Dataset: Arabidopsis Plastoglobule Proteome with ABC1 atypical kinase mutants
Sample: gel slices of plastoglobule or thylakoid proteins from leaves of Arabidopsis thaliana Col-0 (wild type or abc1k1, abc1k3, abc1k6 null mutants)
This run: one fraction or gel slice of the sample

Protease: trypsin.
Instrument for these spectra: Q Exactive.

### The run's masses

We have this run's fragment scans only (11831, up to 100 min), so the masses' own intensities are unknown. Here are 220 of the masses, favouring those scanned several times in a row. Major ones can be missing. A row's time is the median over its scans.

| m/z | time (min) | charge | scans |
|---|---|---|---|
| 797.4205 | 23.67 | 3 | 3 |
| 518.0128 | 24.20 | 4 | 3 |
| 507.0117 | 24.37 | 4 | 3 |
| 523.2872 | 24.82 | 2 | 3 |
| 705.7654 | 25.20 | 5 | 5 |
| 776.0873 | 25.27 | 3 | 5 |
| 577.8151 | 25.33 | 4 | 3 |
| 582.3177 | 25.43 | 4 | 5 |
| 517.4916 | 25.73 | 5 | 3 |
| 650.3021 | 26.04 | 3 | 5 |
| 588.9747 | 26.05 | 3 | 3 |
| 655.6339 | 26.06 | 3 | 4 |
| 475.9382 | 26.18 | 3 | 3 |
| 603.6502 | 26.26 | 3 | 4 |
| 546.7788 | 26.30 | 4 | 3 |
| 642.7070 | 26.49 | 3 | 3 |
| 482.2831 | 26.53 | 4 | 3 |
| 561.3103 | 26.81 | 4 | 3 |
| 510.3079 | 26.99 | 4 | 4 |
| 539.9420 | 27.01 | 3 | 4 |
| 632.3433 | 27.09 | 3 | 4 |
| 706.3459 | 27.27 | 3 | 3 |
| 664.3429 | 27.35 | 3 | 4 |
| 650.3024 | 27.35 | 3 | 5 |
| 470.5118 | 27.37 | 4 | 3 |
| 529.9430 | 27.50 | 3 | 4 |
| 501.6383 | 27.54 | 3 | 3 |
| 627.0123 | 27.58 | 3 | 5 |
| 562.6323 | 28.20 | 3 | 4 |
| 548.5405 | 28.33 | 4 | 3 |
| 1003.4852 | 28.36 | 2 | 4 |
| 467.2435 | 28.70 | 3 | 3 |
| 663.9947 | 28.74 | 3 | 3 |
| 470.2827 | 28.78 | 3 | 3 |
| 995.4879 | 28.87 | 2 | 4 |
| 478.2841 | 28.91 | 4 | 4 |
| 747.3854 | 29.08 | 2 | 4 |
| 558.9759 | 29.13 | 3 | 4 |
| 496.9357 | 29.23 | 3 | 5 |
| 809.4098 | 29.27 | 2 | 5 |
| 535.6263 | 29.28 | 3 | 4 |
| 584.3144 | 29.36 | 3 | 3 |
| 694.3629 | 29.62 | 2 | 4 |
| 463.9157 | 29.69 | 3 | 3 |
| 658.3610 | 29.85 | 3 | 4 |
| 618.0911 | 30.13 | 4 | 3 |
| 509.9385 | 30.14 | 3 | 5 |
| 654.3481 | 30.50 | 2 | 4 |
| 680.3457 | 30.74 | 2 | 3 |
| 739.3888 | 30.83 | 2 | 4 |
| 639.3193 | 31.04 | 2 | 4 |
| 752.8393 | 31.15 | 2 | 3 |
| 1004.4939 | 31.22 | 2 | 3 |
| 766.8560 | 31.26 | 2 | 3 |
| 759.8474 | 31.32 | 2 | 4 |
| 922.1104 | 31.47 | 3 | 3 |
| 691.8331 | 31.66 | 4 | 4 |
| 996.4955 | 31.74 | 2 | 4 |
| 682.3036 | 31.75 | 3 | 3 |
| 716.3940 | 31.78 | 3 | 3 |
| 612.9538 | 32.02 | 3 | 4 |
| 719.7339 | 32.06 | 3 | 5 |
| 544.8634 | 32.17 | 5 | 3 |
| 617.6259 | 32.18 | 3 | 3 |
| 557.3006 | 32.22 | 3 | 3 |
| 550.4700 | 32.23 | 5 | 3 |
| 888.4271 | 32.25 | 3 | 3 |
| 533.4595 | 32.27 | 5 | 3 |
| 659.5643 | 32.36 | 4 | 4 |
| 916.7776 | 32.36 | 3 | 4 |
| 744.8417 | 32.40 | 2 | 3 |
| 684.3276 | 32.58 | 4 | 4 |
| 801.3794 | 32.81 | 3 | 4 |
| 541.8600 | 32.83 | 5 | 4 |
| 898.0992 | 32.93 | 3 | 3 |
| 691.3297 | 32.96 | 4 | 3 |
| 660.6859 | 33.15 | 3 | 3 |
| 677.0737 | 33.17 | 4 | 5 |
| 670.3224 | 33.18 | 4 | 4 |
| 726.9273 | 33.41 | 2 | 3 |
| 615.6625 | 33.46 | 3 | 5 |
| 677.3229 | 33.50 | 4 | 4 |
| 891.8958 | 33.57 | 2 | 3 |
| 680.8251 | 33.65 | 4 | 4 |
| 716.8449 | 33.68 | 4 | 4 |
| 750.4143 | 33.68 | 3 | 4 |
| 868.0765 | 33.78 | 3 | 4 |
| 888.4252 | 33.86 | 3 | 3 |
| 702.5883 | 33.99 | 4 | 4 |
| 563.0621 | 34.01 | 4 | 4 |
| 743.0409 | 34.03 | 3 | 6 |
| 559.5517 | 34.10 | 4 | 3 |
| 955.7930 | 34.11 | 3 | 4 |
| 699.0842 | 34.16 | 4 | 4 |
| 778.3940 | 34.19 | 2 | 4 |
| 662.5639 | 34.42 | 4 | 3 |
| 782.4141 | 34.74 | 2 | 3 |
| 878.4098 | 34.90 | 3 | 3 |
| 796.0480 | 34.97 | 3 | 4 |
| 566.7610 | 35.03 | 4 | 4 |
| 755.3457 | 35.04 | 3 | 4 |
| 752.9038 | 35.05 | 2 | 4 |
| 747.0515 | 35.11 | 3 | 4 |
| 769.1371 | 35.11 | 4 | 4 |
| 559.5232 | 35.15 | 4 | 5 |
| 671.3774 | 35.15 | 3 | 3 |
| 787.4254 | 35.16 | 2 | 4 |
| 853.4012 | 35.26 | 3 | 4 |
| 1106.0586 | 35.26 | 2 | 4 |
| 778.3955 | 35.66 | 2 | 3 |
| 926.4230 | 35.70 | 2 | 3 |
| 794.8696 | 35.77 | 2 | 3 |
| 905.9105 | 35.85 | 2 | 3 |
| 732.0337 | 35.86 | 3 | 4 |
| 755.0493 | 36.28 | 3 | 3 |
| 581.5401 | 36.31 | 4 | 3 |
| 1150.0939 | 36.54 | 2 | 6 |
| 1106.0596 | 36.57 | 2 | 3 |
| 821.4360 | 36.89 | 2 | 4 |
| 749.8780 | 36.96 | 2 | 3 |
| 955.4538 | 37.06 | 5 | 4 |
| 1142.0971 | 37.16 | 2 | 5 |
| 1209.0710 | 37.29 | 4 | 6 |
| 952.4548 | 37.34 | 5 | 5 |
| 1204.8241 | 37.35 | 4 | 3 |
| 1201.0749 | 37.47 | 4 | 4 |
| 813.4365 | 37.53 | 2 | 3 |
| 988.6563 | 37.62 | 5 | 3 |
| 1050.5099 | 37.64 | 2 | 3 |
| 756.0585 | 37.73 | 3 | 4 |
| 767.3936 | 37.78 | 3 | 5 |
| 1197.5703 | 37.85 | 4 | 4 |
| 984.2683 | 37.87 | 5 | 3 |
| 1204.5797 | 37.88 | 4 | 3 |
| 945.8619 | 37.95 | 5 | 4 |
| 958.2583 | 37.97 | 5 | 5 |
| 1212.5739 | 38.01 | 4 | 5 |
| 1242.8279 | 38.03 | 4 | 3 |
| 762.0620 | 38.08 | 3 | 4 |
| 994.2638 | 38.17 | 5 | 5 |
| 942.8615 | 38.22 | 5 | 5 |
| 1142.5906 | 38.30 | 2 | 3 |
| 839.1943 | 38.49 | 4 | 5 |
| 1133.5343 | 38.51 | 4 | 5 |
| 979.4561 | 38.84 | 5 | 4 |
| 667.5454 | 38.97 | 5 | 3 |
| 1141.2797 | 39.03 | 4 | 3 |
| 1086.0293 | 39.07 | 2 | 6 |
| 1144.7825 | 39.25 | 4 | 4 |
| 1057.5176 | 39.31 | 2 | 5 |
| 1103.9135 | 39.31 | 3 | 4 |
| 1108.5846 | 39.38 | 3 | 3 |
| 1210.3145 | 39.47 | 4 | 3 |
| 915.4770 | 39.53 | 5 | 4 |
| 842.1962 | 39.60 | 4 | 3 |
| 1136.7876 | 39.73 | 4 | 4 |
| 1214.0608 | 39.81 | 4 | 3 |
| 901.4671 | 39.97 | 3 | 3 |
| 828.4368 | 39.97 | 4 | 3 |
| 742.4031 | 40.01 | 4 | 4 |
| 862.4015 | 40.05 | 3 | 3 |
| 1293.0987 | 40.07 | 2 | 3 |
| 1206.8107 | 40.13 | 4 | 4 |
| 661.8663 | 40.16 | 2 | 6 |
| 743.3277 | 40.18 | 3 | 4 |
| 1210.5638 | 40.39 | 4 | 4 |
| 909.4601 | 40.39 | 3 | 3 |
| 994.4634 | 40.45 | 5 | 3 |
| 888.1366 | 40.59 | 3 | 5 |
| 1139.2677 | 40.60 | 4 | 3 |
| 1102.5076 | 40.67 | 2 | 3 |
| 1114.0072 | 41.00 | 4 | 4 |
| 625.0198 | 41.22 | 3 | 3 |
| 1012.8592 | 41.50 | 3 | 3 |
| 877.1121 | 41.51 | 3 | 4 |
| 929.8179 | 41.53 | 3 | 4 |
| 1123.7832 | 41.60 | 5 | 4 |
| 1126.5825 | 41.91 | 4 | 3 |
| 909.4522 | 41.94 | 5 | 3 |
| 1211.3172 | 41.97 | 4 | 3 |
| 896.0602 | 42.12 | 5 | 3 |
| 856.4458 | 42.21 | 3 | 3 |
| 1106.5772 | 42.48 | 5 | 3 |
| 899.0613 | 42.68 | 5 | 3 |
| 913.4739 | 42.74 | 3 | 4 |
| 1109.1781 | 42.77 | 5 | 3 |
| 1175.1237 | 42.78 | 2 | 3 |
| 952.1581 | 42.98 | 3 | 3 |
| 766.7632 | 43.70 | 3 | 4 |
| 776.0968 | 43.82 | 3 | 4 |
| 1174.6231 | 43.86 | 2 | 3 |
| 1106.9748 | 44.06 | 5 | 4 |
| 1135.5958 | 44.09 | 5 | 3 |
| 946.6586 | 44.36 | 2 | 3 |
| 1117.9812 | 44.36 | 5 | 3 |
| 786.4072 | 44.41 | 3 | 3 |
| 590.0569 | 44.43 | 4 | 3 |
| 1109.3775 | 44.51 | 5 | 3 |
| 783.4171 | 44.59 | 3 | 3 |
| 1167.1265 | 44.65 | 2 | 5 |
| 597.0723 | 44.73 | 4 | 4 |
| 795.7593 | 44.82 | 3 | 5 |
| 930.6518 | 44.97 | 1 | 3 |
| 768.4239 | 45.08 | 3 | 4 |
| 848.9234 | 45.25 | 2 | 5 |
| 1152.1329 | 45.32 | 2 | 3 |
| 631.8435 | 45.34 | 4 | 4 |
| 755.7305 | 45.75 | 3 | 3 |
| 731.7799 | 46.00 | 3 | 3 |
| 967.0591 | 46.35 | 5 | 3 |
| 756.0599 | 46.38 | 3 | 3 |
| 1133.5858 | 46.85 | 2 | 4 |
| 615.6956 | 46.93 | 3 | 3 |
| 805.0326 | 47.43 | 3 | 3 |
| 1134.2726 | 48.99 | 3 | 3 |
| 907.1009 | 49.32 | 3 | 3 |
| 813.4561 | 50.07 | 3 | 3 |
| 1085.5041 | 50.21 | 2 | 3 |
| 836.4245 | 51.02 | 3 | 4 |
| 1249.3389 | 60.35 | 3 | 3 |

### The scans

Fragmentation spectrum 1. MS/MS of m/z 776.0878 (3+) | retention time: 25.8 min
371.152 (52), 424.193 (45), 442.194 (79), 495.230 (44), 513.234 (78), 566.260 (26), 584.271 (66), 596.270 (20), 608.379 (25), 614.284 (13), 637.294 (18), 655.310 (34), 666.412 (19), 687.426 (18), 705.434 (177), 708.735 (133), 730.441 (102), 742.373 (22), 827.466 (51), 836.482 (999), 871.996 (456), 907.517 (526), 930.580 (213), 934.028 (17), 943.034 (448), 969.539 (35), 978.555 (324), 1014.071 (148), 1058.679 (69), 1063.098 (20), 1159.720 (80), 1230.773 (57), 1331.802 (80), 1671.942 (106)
Fragment ions: 836.482 y17²⁺, 907.517 y19²⁺, 871.996 y18²⁺, 943.034 y20²⁺, 978.555 y21²⁺, 930.580 y9, 705.434 y7, 1014.071 y22²⁺, 708.735 y23³⁺, 1671.942 y17, 730.441 y15²⁺, 1159.720 y11, 1331.802 y13, 442.194 b5, 513.234 b6, 1058.679 y10, 584.271 b7, 1230.773 y12, 371.152 b4, 827.466 y17-H2O²⁺, 969.539 y21-H2O²⁺, 655.310 b8, 566.260 b7-H2O, 608.379 y6, 666.412 y13²⁺, 637.294 b8-H2O, 934.028 y20-H2O²⁺
Top hit: DSPAAAAAPDGATATKPKPPPIGPK
Assignment confidence: confident
Not ruled out: -

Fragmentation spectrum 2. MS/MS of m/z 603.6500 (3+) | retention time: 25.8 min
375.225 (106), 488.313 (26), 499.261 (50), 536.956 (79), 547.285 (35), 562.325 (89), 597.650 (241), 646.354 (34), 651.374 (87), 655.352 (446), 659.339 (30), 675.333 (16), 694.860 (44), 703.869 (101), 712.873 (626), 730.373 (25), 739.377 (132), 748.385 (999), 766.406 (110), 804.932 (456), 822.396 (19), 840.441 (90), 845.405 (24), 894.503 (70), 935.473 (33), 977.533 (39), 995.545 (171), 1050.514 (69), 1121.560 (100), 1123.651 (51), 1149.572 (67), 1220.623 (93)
Fragment ions: 748.385 y13²⁺, 712.873 y12²⁺, 804.932 y14²⁺, 655.352 y11²⁺, 597.650 precursor-H2O³⁺, 995.545 y8, 739.377 y13-H2O²⁺, 766.406 y6, 375.225 y3, 703.869 y12-H2O²⁺, 840.441 y15²⁺, 562.325 y9²⁺, 651.374 y5, 536.956 y14³⁺, 894.503 y7, 1123.651 y9, 499.261 y13³⁺, 977.533 y8-H2O, 646.354 y11-H2O²⁺, 488.313 y4
Top hit: EALADGEKTKDYIVEK
Assignment confidence: confident
Not ruled out: -

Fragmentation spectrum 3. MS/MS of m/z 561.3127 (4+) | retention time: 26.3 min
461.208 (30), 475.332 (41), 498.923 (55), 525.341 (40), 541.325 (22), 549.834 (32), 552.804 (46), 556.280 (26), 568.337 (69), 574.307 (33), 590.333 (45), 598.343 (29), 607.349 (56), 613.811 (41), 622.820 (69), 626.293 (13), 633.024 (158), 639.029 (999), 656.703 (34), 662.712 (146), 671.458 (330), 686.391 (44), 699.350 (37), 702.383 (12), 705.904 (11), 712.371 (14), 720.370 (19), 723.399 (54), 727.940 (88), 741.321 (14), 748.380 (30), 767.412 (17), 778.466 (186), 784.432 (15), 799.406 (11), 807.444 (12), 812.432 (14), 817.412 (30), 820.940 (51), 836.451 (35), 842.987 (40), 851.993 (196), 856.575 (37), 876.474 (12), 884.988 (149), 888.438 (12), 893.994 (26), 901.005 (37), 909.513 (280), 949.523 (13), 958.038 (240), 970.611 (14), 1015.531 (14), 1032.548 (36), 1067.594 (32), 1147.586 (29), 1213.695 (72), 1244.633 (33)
Fragment ions: 639.029 y17³⁺, 671.458 y6, 909.513 y16²⁺, 958.038 y17²⁺, 851.993 y15²⁺, 778.466 y14²⁺, 662.712 y18³⁺, 727.940 y13²⁺, 1213.695 y11, 568.337 y15³⁺, 607.349 y11²⁺, 686.391 y19³⁺, 475.332 y4, 525.341 internal PVSLK, 842.987 y15-H2O²⁺, 901.005 y16-NH3²⁺, 856.575 y8, 549.834 y10²⁺, 461.208 internal PDFT, 598.343 y11-H2O²⁺, 541.325 y10-NH3²⁺, 970.611 y9, 949.523 y17-NH3²⁺, 702.383 internal PDFTLK
Top hit: GQAAPDFTLKDQNGKPVSLKK
Assignment confidence: confident
Not ruled out: -

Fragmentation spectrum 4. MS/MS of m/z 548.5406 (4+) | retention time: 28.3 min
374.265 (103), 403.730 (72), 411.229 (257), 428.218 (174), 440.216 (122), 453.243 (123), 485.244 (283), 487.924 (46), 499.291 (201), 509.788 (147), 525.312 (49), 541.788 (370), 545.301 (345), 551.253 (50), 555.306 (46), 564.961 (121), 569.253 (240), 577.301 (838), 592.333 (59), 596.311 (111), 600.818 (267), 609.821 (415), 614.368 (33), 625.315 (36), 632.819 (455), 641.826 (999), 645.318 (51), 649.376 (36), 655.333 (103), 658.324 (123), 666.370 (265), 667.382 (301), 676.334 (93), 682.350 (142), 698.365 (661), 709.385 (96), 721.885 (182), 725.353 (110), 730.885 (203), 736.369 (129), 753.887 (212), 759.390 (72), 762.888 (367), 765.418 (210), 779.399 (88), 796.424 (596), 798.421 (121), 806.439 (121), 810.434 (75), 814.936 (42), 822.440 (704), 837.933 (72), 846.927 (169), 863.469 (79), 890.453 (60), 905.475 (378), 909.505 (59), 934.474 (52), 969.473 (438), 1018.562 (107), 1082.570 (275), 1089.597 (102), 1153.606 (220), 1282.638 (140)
Fragment ions: 641.826 y11²⁺, 577.301 y10²⁺, 822.440 y7, 698.365 y12²⁺, 796.424 b8, 632.819 y11-H2O²⁺, 969.473 y8, 905.475 y8-CH4SO, 541.788 y9²⁺, 762.888 y13²⁺, 545.301 y10-CH4SO²⁺, 667.382 b7, 485.244 y8²⁺, 1082.570 y9, 666.370 y12-CH4SO²⁺, 411.229 y3, 1153.606 y10, 753.887 b15-NH3²⁺, 765.418 y6, 730.885 y13-CH4SO²⁺, 499.291 b5, 428.218 y11³⁺, 846.927 y15²⁺, 509.788 y9-CH4SO²⁺, 682.350 b19³⁺, 1282.638 y11, 453.243 y8-CH4SO²⁺, 440.216 internal PSSPA, 798.421 y14²⁺, 564.961 y15³⁺, 1018.562 y9-CH4SO, 655.333 y18³⁺, 1089.597 y10-CH4SO, 779.399 b8-NH3, 837.933 y15-H2O²⁺, 890.453 y16²⁺, 909.505 b9, 555.306 b11²⁺, 814.936 y15-CH4SO²⁺, 649.376 b7-H2O
Top hit: VKPSSPAELEALM[Oxidation]GPKEYTK
Assignment confidence: confident
Not ruled out: -

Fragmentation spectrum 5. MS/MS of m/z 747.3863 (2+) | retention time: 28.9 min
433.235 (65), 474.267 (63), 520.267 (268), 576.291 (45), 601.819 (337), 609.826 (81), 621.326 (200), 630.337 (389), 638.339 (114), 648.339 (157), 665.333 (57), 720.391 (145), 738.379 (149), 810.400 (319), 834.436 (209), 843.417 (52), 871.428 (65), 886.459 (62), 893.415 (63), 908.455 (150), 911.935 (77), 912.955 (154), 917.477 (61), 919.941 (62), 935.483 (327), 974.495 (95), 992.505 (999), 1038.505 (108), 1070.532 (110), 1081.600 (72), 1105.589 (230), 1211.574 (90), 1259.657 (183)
Fragment ions: 992.505 y10, 935.483 y9, 520.267 y5, 1105.589 y11, 834.436 y8, 738.379 precursor-H2O²⁺, 720.391 y7, 638.339 y13²⁺, 974.495 b10, 609.826 y12²⁺, 433.235 y4, 917.477 y9-H2O, 665.333 y14-NH3²⁺
Top hit: FAGP[Oxidation]LGTNSISTNAK
Assignment confidence: tentative
Not ruled out: -

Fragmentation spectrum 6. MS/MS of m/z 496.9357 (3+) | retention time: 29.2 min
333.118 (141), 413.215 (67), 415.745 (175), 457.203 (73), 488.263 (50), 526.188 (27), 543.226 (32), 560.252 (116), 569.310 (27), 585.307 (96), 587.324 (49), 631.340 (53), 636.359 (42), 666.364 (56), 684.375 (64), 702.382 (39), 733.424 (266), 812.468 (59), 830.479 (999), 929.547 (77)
Fragment ions: 830.479 y7, 733.424 y6, 415.745 y7²⁺, 560.252 b5, 585.307 internal PPFDK, 929.547 y8, 413.215 b4, 684.375 internal PPFDKV, 812.468 y7-H2O, 631.340 y11²⁺, 587.324 internal PFDKV, 543.226 b5-NH3
Top hit: NIANM[Oxidation]VPPFDKVK
Assignment confidence: confident
Not ruled out: -

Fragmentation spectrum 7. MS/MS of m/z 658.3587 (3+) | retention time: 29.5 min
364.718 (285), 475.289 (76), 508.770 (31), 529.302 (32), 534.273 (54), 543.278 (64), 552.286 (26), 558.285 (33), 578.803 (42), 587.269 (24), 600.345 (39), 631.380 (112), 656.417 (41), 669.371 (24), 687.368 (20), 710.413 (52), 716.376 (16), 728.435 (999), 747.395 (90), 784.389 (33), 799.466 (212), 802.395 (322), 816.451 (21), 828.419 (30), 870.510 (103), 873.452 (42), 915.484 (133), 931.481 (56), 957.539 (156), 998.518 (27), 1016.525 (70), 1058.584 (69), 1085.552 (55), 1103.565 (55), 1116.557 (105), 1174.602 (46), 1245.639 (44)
Fragment ions: 728.435 y7, 802.395 b8, 364.718 y7²⁺, 799.466 y8, 957.539 y10, 915.484 b9, 631.380 y6, 870.510 y9, 475.289 y4, 1016.525 b10, 1058.584 y11, 543.278 b11-H2O²⁺, 1085.552 b11-H2O, 1103.565 b11, 1174.602 b12, 1245.639 b13, 578.803 b12-H2O²⁺, 784.389 b8-H2O, 529.302 b5, 508.770 b10²⁺, 998.518 b10-H2O, 552.286 b11²⁺, 687.368 b7
Top hit: SKLAEGTDITSAAPGVSLQK
Assignment confidence: confident
Not ruled out: -

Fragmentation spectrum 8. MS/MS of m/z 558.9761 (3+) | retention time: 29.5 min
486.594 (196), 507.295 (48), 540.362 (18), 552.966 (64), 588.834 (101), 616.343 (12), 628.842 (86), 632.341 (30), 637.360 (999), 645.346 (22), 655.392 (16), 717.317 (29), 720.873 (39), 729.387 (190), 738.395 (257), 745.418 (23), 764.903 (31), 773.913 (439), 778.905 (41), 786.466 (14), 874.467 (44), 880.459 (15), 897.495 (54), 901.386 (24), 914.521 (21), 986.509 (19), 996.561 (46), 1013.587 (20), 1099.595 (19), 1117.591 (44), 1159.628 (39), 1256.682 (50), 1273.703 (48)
Fragment ions: 637.360 y10²⁺, 773.913 y12²⁺, 738.395 y11²⁺, 729.387 y11-H2O²⁺, 588.834 y9²⁺, 628.842 y10-NH3²⁺, 552.966 precursor-H2O³⁺, 897.495 y7-NH3, 1256.682 y10-NH3, 1273.703 y10, 507.295 y8²⁺, 996.561 y8-NH3, 1159.628 y9-NH3, 764.903 y12-H2O²⁺, 914.521 y7, 1013.587 y8, 540.362 y4-NH3, 655.392 y5-NH3, 786.466 y6
Top hit: KAW[Oxidation]PYVQNDLRLR
Assignment confidence: fairly confident
Not ruled out: -

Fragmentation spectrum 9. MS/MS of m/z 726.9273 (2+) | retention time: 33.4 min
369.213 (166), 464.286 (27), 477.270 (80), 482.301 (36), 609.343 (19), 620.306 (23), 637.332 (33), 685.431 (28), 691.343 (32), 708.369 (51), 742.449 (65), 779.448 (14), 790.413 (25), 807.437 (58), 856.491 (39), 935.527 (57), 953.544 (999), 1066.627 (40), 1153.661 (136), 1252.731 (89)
Fragment ions: 953.544 y10, 369.213 b4-H2O, 1153.661 y12, 1252.731 y13, 742.449 y8, 935.527 y10-H2O, 1066.627 y11, 856.491 y9, 482.301 b5-H2O, 685.431 y7
Top hit: TVVSIPNGPSALAVK
Assignment confidence: confident
Not ruled out: -

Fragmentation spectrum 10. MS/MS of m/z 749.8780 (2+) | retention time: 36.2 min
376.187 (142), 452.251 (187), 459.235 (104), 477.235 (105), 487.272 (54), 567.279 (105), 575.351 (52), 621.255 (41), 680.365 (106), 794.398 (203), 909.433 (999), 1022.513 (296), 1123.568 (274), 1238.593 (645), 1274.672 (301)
Fragment ions: 909.433 y8, 1238.593 y11, 1022.513 y9, 1123.568 y10, 794.398 y7, 452.251 y4, 376.187 b3, 680.365 y6, 477.235 b4, 567.279 y5
Top hit: LFDTIDNLDYAAK
Assignment confidence: confident
Not ruled out: -

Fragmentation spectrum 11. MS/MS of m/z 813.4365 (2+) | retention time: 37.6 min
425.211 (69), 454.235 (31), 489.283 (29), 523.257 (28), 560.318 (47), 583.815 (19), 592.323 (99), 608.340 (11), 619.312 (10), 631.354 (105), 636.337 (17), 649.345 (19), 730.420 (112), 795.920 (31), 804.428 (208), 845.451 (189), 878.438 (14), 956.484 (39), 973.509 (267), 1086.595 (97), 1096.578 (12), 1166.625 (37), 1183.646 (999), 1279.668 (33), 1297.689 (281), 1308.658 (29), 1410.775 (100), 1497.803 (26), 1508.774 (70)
Fragment ions: 1183.646 y11, 1297.689 y12, 973.509 y9, 804.428 precursor-H2O²⁺, 845.451 y8, 730.420 y7, 631.354 y6, 1410.775 y13, 592.323 y11²⁺, 1086.595 y10, 425.211 b4-H2O, 560.318 y5, 956.484 y9-NH3, 1166.625 y11-NH3, 1279.668 y12-H2O, 489.283 y4, 523.257 b5-NH3, 1497.803 y14, 583.815 y11-NH3²⁺, 649.345 y12²⁺, 636.337 b6-NH3, 878.438 b8-H2O
Top hit: QSLNPLQDVAANISR
Assignment confidence: confident
Not ruled out: -

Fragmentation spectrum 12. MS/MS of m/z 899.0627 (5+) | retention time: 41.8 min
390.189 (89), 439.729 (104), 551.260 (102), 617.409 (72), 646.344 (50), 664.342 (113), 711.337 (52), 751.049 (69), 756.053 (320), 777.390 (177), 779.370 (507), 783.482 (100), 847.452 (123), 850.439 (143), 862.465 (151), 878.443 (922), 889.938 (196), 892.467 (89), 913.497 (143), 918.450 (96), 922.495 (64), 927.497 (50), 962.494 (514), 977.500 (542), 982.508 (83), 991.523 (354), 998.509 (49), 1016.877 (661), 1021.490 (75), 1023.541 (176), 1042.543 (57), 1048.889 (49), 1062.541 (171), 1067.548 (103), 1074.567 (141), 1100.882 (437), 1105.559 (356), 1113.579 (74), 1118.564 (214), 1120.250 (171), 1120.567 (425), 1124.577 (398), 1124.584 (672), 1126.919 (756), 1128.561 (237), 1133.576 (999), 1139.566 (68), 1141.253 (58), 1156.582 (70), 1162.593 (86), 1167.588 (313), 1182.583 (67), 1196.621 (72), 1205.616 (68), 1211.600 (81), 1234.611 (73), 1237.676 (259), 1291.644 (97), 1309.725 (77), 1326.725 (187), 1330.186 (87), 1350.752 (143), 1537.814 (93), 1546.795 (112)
Fragment ions: 878.443 b8, 977.500 y8, 779.370 b7, 1100.882 b30³⁺, 1120.567 b10, 1124.577 y30³⁺, 1105.559 y29³⁺, 991.523 b9, 1167.588 y31³⁺, 862.465 y7, 913.497 y8-CH4SO, 850.439 a8, 664.342 b6, 439.729 b8²⁺, 1067.548 y28³⁺, 551.260 b5, 1291.644 b12, 390.189 b7²⁺, 1205.616 y21-NH3²⁺
Top hit: LGEHNIDVLEGNEQFINAAKIITHPNFNGNTLDNDIM[Oxidation]LIK
Assignment confidence: fairly confident
Not ruled out: -

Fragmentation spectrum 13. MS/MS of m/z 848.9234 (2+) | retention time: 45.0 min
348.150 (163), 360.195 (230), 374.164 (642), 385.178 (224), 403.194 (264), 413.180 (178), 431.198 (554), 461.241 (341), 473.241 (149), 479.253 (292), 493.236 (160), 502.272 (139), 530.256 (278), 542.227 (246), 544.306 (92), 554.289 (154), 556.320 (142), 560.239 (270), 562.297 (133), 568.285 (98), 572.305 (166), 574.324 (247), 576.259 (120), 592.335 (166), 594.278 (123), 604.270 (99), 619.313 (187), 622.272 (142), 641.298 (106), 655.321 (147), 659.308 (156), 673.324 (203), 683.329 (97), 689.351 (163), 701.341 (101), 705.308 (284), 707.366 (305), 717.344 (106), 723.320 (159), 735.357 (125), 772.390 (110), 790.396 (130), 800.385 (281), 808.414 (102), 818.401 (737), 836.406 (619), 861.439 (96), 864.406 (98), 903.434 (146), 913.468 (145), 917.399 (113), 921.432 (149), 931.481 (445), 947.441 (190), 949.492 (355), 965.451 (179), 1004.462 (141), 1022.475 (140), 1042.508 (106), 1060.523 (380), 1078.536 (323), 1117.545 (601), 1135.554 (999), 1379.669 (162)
Fragment ions: 1135.554 b10, 818.401 b7-H2O, 836.406 b7, 1117.545 b10-H2O, 431.198 internal EGPF, 931.481 b8-H2O, 1060.523 b9-H2O, 949.492 b8, 461.241 b4-H2O, 1078.536 b9, 707.366 b6, 479.253 b4, 574.324 b5-H2O, 360.195 b3-H2O, 619.313 y6, 592.335 b5, 689.351 b6-H2O, 1379.669 b12, 473.241 internal PFEV, 562.297 y5, 808.414 a7, 861.439 y8
Top hit: LTYTLDEIEGPFEVA
Assignment confidence: confident
Not ruled out: -

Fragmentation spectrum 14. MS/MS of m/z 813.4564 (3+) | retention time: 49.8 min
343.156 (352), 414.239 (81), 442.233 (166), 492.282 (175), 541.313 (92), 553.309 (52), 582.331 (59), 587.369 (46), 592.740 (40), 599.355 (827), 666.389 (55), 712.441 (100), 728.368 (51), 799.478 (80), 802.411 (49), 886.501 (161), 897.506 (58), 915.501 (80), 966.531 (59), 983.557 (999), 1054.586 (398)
Fragment ions: 983.557 y10, 599.355 y6, 1054.586 y11, 343.156 b3, 492.282 y10²⁺, 442.233 b4, 886.501 y9, 712.441 y7, 414.239 y4-NH3, 799.478 y8, 915.501 b9, 582.331 y6-NH3, 966.531 y10-NH3, 728.368 b7-NH3, 802.411 b8
Top hit: DLNVVGFGLIGWLAPSSIPAINGK
Assignment confidence: fairly confident
Not ruled out: -

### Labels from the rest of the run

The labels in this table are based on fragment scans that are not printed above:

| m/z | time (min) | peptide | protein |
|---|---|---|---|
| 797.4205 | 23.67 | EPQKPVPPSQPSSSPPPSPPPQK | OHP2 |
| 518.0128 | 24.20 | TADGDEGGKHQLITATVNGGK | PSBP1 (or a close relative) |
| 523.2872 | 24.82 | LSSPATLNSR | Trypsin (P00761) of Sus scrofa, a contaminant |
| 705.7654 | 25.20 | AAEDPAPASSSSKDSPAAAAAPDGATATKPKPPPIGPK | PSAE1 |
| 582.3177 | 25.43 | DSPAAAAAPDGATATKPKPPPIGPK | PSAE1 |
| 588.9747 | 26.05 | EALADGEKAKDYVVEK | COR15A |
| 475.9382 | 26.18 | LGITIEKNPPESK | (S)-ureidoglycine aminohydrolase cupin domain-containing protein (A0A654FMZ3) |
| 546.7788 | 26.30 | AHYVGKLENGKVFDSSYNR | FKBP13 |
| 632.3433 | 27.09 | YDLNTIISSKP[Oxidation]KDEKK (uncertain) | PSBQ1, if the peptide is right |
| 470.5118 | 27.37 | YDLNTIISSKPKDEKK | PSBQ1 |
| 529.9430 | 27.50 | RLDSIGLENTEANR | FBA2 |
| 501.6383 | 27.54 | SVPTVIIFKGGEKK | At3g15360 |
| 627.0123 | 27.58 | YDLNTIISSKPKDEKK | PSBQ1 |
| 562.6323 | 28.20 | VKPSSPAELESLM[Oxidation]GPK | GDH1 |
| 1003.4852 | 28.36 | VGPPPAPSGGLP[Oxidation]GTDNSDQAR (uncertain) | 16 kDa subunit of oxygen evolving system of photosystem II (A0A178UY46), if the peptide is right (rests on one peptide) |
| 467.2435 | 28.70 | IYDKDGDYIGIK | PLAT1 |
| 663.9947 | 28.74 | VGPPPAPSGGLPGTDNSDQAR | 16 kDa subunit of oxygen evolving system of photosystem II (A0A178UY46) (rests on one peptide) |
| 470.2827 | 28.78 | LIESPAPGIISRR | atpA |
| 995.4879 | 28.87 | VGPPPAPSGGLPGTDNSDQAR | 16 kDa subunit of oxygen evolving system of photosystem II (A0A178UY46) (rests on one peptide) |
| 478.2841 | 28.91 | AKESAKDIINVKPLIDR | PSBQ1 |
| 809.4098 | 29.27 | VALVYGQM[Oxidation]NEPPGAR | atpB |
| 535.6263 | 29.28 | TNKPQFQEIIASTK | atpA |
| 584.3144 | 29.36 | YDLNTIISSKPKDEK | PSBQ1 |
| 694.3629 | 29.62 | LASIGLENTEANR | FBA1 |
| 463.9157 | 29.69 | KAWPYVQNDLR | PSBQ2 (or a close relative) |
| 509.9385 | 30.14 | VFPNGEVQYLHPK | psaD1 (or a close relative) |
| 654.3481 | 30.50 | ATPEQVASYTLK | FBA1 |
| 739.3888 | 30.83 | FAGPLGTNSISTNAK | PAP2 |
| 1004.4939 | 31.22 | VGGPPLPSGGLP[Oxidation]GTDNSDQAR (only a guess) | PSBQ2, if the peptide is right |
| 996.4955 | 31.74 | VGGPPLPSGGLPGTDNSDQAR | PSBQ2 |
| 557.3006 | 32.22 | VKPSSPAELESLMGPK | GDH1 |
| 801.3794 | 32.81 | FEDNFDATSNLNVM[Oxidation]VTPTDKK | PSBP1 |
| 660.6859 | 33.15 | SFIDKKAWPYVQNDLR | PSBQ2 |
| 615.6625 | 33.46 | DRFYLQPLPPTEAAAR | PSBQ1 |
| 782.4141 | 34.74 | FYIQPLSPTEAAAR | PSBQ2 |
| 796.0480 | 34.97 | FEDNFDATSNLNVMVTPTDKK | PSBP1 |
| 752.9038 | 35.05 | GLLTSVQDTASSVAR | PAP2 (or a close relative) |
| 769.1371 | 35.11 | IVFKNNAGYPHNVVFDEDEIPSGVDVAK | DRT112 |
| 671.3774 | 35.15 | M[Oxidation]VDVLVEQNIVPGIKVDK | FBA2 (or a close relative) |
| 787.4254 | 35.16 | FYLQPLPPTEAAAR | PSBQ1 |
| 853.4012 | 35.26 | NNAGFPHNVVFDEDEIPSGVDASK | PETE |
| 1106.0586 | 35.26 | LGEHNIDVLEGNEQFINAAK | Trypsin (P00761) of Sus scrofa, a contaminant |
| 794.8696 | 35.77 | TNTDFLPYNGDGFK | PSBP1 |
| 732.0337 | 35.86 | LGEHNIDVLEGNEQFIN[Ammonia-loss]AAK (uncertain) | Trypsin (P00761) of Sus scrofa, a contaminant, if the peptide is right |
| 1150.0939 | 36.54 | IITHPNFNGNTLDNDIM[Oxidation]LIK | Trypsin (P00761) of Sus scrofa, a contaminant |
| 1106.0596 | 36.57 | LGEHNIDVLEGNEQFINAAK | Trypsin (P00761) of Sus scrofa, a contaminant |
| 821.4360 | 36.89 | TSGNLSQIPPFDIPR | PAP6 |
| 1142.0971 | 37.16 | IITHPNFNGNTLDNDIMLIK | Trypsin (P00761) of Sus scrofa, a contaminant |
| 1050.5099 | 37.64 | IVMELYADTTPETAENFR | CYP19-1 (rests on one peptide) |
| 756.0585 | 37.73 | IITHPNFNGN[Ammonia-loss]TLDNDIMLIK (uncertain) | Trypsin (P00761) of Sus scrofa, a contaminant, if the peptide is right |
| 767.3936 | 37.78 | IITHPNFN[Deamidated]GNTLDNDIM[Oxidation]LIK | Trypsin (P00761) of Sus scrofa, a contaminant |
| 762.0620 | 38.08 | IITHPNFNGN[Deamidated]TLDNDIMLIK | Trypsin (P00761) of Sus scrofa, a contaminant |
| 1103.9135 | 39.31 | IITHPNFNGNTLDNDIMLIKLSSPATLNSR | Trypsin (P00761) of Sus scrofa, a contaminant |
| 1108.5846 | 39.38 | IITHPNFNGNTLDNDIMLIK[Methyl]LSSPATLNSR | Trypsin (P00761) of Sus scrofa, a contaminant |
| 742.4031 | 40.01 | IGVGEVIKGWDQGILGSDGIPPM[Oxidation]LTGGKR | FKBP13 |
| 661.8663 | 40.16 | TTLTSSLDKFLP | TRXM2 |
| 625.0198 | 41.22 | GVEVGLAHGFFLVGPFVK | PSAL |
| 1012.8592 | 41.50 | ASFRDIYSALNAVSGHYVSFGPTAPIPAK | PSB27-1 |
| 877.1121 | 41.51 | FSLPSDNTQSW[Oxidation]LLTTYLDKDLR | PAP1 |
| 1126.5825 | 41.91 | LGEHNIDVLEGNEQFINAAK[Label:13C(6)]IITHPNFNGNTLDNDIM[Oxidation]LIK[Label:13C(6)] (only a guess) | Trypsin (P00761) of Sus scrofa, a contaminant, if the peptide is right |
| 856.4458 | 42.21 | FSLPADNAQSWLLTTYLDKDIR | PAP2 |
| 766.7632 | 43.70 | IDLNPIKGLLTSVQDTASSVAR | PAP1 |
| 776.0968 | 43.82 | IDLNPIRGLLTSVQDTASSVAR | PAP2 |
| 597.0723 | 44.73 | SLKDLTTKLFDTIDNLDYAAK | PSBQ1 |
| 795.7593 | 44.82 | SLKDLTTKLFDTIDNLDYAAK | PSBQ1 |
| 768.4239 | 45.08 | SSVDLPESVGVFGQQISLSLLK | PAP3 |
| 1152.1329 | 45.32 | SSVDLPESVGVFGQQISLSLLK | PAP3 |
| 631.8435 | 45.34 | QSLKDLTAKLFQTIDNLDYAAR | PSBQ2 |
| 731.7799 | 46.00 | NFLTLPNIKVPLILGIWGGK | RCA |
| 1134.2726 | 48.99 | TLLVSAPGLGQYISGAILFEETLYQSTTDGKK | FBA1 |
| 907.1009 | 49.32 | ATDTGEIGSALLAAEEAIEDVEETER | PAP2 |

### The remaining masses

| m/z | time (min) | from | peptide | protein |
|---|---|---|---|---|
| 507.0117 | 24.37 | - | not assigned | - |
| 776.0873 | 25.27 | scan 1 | DSPAAAAAPDGATATKPKPPPIGPK | PSAE1 |
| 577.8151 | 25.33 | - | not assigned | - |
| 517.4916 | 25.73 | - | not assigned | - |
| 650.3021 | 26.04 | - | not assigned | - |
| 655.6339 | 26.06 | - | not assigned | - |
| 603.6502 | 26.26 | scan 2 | EALADGEKTKDYIVEK | COR15B |
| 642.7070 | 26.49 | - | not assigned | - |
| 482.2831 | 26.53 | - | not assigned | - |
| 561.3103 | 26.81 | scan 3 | GQAAPDFTLKDQNGKPVSLKK | PRXQ |
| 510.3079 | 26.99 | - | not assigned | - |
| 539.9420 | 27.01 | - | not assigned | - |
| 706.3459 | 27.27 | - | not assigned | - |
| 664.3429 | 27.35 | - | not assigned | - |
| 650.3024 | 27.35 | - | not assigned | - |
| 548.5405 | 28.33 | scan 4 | VKPSSPAELEALM[Oxidation]GPKEYTK | GDH3 |
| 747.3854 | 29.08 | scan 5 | FAGP[Oxidation]LGTNSISTNAK (only a guess) | PAP2, if the peptide is right |
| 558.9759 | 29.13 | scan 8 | KAW[Oxidation]PYVQNDLRLR | PSBQ2 |
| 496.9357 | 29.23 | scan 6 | NIANM[Oxidation]VPPFDKVK | BCA1 (or a close relative) |
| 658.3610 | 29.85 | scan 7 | SKLAEGTDITSAAPGVSLQK | PRXIIF |
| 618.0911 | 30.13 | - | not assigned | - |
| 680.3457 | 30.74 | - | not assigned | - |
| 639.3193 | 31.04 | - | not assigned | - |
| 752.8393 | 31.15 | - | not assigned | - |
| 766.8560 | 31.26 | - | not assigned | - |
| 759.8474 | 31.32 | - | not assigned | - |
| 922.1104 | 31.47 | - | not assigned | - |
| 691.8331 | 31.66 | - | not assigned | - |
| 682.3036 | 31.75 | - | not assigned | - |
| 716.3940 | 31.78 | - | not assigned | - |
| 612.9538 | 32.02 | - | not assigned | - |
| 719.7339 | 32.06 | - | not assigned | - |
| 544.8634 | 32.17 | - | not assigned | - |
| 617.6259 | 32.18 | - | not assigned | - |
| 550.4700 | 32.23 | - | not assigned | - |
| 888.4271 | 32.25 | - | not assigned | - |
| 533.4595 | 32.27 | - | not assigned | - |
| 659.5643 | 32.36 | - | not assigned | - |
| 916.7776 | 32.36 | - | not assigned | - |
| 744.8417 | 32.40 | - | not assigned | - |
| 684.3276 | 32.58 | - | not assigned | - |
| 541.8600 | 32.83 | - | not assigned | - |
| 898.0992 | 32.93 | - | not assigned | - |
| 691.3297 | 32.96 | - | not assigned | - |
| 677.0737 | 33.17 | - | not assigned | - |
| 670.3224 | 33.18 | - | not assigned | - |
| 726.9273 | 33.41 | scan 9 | TVVSIPNGPSALAVK | FBA2 (or a close relative) |
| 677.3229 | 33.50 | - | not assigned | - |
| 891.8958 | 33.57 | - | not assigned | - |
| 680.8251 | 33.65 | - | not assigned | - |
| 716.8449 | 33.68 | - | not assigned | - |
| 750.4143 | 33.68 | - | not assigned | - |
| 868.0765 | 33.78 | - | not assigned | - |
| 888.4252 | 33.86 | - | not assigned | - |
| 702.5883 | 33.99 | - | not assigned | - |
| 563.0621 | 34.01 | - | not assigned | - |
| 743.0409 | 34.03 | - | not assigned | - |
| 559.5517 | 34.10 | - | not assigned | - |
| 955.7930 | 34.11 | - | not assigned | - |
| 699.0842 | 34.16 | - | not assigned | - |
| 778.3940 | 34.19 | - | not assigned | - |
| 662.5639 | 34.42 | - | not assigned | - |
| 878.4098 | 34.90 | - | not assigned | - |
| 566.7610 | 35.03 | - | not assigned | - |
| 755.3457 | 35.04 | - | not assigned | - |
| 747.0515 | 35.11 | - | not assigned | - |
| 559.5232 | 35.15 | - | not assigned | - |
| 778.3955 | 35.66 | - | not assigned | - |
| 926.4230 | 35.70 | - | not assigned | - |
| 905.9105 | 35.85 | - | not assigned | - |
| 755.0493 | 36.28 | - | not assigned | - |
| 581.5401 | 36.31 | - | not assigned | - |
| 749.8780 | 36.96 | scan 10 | LFDTIDNLDYAAK | PSBQ1 |
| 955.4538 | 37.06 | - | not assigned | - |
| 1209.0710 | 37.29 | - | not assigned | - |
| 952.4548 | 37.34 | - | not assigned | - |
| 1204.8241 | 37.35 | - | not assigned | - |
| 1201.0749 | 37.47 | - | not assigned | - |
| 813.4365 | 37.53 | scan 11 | QSLNPLQDVAANISR | PAP3 |
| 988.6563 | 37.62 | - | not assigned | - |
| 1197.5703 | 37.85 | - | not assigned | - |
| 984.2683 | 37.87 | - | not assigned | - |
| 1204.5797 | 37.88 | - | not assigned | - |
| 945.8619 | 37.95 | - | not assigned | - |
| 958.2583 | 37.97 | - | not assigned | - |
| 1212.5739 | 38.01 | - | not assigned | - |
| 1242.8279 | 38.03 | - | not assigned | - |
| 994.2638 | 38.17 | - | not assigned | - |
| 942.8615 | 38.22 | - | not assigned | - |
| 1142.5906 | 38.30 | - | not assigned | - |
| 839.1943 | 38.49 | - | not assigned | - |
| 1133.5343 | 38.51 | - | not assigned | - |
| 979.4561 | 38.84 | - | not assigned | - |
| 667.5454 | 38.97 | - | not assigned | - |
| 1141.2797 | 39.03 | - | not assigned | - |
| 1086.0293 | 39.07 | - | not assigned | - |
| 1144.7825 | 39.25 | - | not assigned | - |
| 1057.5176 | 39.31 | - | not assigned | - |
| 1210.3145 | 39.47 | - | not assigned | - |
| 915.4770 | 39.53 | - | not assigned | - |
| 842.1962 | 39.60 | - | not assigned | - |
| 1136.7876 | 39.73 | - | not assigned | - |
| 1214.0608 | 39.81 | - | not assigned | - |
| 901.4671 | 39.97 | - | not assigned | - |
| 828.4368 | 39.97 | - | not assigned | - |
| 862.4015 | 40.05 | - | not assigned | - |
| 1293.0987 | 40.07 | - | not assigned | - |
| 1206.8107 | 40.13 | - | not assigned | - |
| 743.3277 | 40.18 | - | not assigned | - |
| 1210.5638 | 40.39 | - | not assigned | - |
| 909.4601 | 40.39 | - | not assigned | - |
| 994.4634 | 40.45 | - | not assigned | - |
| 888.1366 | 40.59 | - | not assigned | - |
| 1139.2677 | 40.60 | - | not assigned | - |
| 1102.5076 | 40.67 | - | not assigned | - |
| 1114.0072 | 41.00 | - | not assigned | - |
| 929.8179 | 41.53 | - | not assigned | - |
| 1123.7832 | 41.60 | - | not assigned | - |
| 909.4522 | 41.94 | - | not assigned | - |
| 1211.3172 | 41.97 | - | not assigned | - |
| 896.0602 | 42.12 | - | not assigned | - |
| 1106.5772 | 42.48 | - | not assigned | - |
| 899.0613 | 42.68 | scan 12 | LGEHNIDVLEGNEQFINAAKIITHPNFNGNTLDNDIM[Oxidation]LIK | Trypsin (P00761) of Sus scrofa, a contaminant |
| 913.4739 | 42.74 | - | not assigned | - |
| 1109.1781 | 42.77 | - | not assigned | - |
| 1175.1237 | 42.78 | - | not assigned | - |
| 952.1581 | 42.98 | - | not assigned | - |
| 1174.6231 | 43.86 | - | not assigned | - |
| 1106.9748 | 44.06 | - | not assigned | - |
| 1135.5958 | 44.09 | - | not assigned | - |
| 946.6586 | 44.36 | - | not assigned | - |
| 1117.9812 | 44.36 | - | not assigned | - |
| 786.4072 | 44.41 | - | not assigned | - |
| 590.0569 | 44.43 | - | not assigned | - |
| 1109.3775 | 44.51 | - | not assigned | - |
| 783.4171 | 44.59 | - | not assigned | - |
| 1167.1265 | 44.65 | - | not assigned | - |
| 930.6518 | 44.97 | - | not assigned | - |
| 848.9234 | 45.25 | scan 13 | LTYTLDEIEGPFEVA | PSBO1 |
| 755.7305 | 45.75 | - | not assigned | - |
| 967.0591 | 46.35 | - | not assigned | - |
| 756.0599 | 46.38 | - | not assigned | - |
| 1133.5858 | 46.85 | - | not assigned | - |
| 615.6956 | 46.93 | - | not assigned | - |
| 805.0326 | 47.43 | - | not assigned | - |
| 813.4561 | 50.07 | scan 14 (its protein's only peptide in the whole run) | DLNVVGFGLIGWLAPSSIPAINGK | PSAO (rests on one peptide) |
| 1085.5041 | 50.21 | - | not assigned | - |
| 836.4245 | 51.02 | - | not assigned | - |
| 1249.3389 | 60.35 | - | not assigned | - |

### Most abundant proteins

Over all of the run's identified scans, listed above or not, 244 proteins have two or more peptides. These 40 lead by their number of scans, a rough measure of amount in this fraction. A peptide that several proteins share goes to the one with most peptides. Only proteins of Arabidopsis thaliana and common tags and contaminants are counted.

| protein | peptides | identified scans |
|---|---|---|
| Trypsin (P00761, Sus scrofa), a common contaminant | 16 | 469 |
| Oxygen-evolving enhancer protein 3-2, chloroplastic (PSBQ2, Q41932) | 33 | 186 |
| Oxygen-evolving enhancer protein 3-1, chloroplastic (PSBQ1, Q9XFT3) | 29 | 100 |
| Probable plastid-lipid-associated protein 2, chloroplastic (PAP2, O49629) | 30 | 71 |
| Fructose-bisphosphate aldolase 2, chloroplastic (FBA2, Q944G9) | 25 | 61 |
| Oxygen-evolving enhancer protein 2-1, chloroplastic (PSBP1, Q42029) | 16 | 61 |
| ATP synthase subunit alpha, chloroplastic (atpA, P56757) | 27 | 55 |
| Ribulose bisphosphate carboxylase/oxygenase activase, chloroplastic (RCA, P10896) | 27 | 55 |
| Probable plastid-lipid-associated protein 1, chloroplastic (PAP1, O81439) | 25 | 55 |
| ATP synthase subunit beta, chloroplastic (atpB, P19366) | 20 | 51 |
| Photosystem I reaction center subunit IV A, chloroplastic (PSAE1, Q9S831) | 14 | 46 |
| Oxygen-evolving enhancer protein 1-1, chloroplastic (PSBO1, P23321) | 22 | 41 |
| Probable plastid-lipid-associated protein 3, chloroplastic (PAP3, O82291) | 11 | 38 |
| Fructose-bisphosphate aldolase 1, chloroplastic (FBA1, Q9SJU4) | 13 | 37 |
| Peroxiredoxin Q, chloroplastic (PRXQ, Q9LU86) | 15 | 33 |
| Beta carbonic anhydrase 1, chloroplastic (BCA1, P27140) | 12 | 29 |
| Phosphoglycerate kinase 1, chloroplastic (PGK1, Q9LD57) | 20 | 28 |
| Peptidyl-prolyl cis-trans isomerase FKBP13, chloroplastic (FKBP13, Q9SCY2) | 7 | 28 |
| Thioredoxin M1, chloroplastic (At1g03680, O48737) | 14 | 26 |
| Peptidyl-prolyl cis-trans isomerase CYP20-3, chloroplastic (CYP20-3, P34791) | 10 | 25 |
| Ferredoxin--NADP reductase, leaf isozyme 2, chloroplastic (LFNR2, Q8W493) | 11 | 24 |
| Plastid-lipid-associated protein 6, chloroplastic (PAP6, Q9LW57) | 10 | 24 |
| Uncharacterized protein At4g13200, chloroplastic (At4g13200, Q8LDV3) | 10 | 21 |
| Thylakoid lumenal 17.4 kDa protein, chloroplastic (TL17, P81760) | 9 | 21 |
| Plastocyanin major isoform, chloroplastic (DRT112, P42699) | 5 | 21 |
| Glycine cleavage system H protein 3, mitochondrial (GDH3, Q9LQL0) | 5 | 21 |
| Ferredoxin--NADP reductase, leaf isozyme 1, chloroplastic (LFNR1, Q9FKW6) | 12 | 20 |
| Thioredoxin M4, chloroplastic (At3g15360, Q9SEU6) | 12 | 19 |
| Thylakoid lumenal 16.5 kDa protein, chloroplastic (At4g02530, O22773) | 12 | 19 |
| Heme-binding-like protein At3g10130, chloroplastic (At3g10130, Q9SR77) | 9 | 19 |
| Glycine cleavage system H protein 1, mitochondrial (GDH1, P25855) | 3 | 19 |
| Aminomethyltransferase, mitochondrial (GDCST, O65396) | 13 | 18 |
| Photosystem I reaction center subunit III, chloroplastic (PSAF, Q9SHE8) | 10 | 18 |
| Protease Do-like 1, chloroplastic (DEGP1, O22609) | 12 | 17 |
| Thylakoid lumenal 15 kDa protein 1, chloroplastic (At2g44920, O22160) | 8 | 17 |
| Photosystem I reaction center subunit II-1, chloroplastic (psaD1, Q9S7H1) (or a close relative) | 6 | 17 |
| Peroxiredoxin-2E, chloroplastic (PRXIIE, Q949U7) | 10 | 16 |
| Uncharacterized aarF domain-containing protein kinase At5g05200, chloroplastic (At5g05200, Q9ASX5) | 10 | 16 |
| ATP synthase subunit b, chloroplastic (atpF, P56759) | 9 | 14 |
| ATP synthase epsilon chain, chloroplastic (atpE, P09468) | 9 | 14 |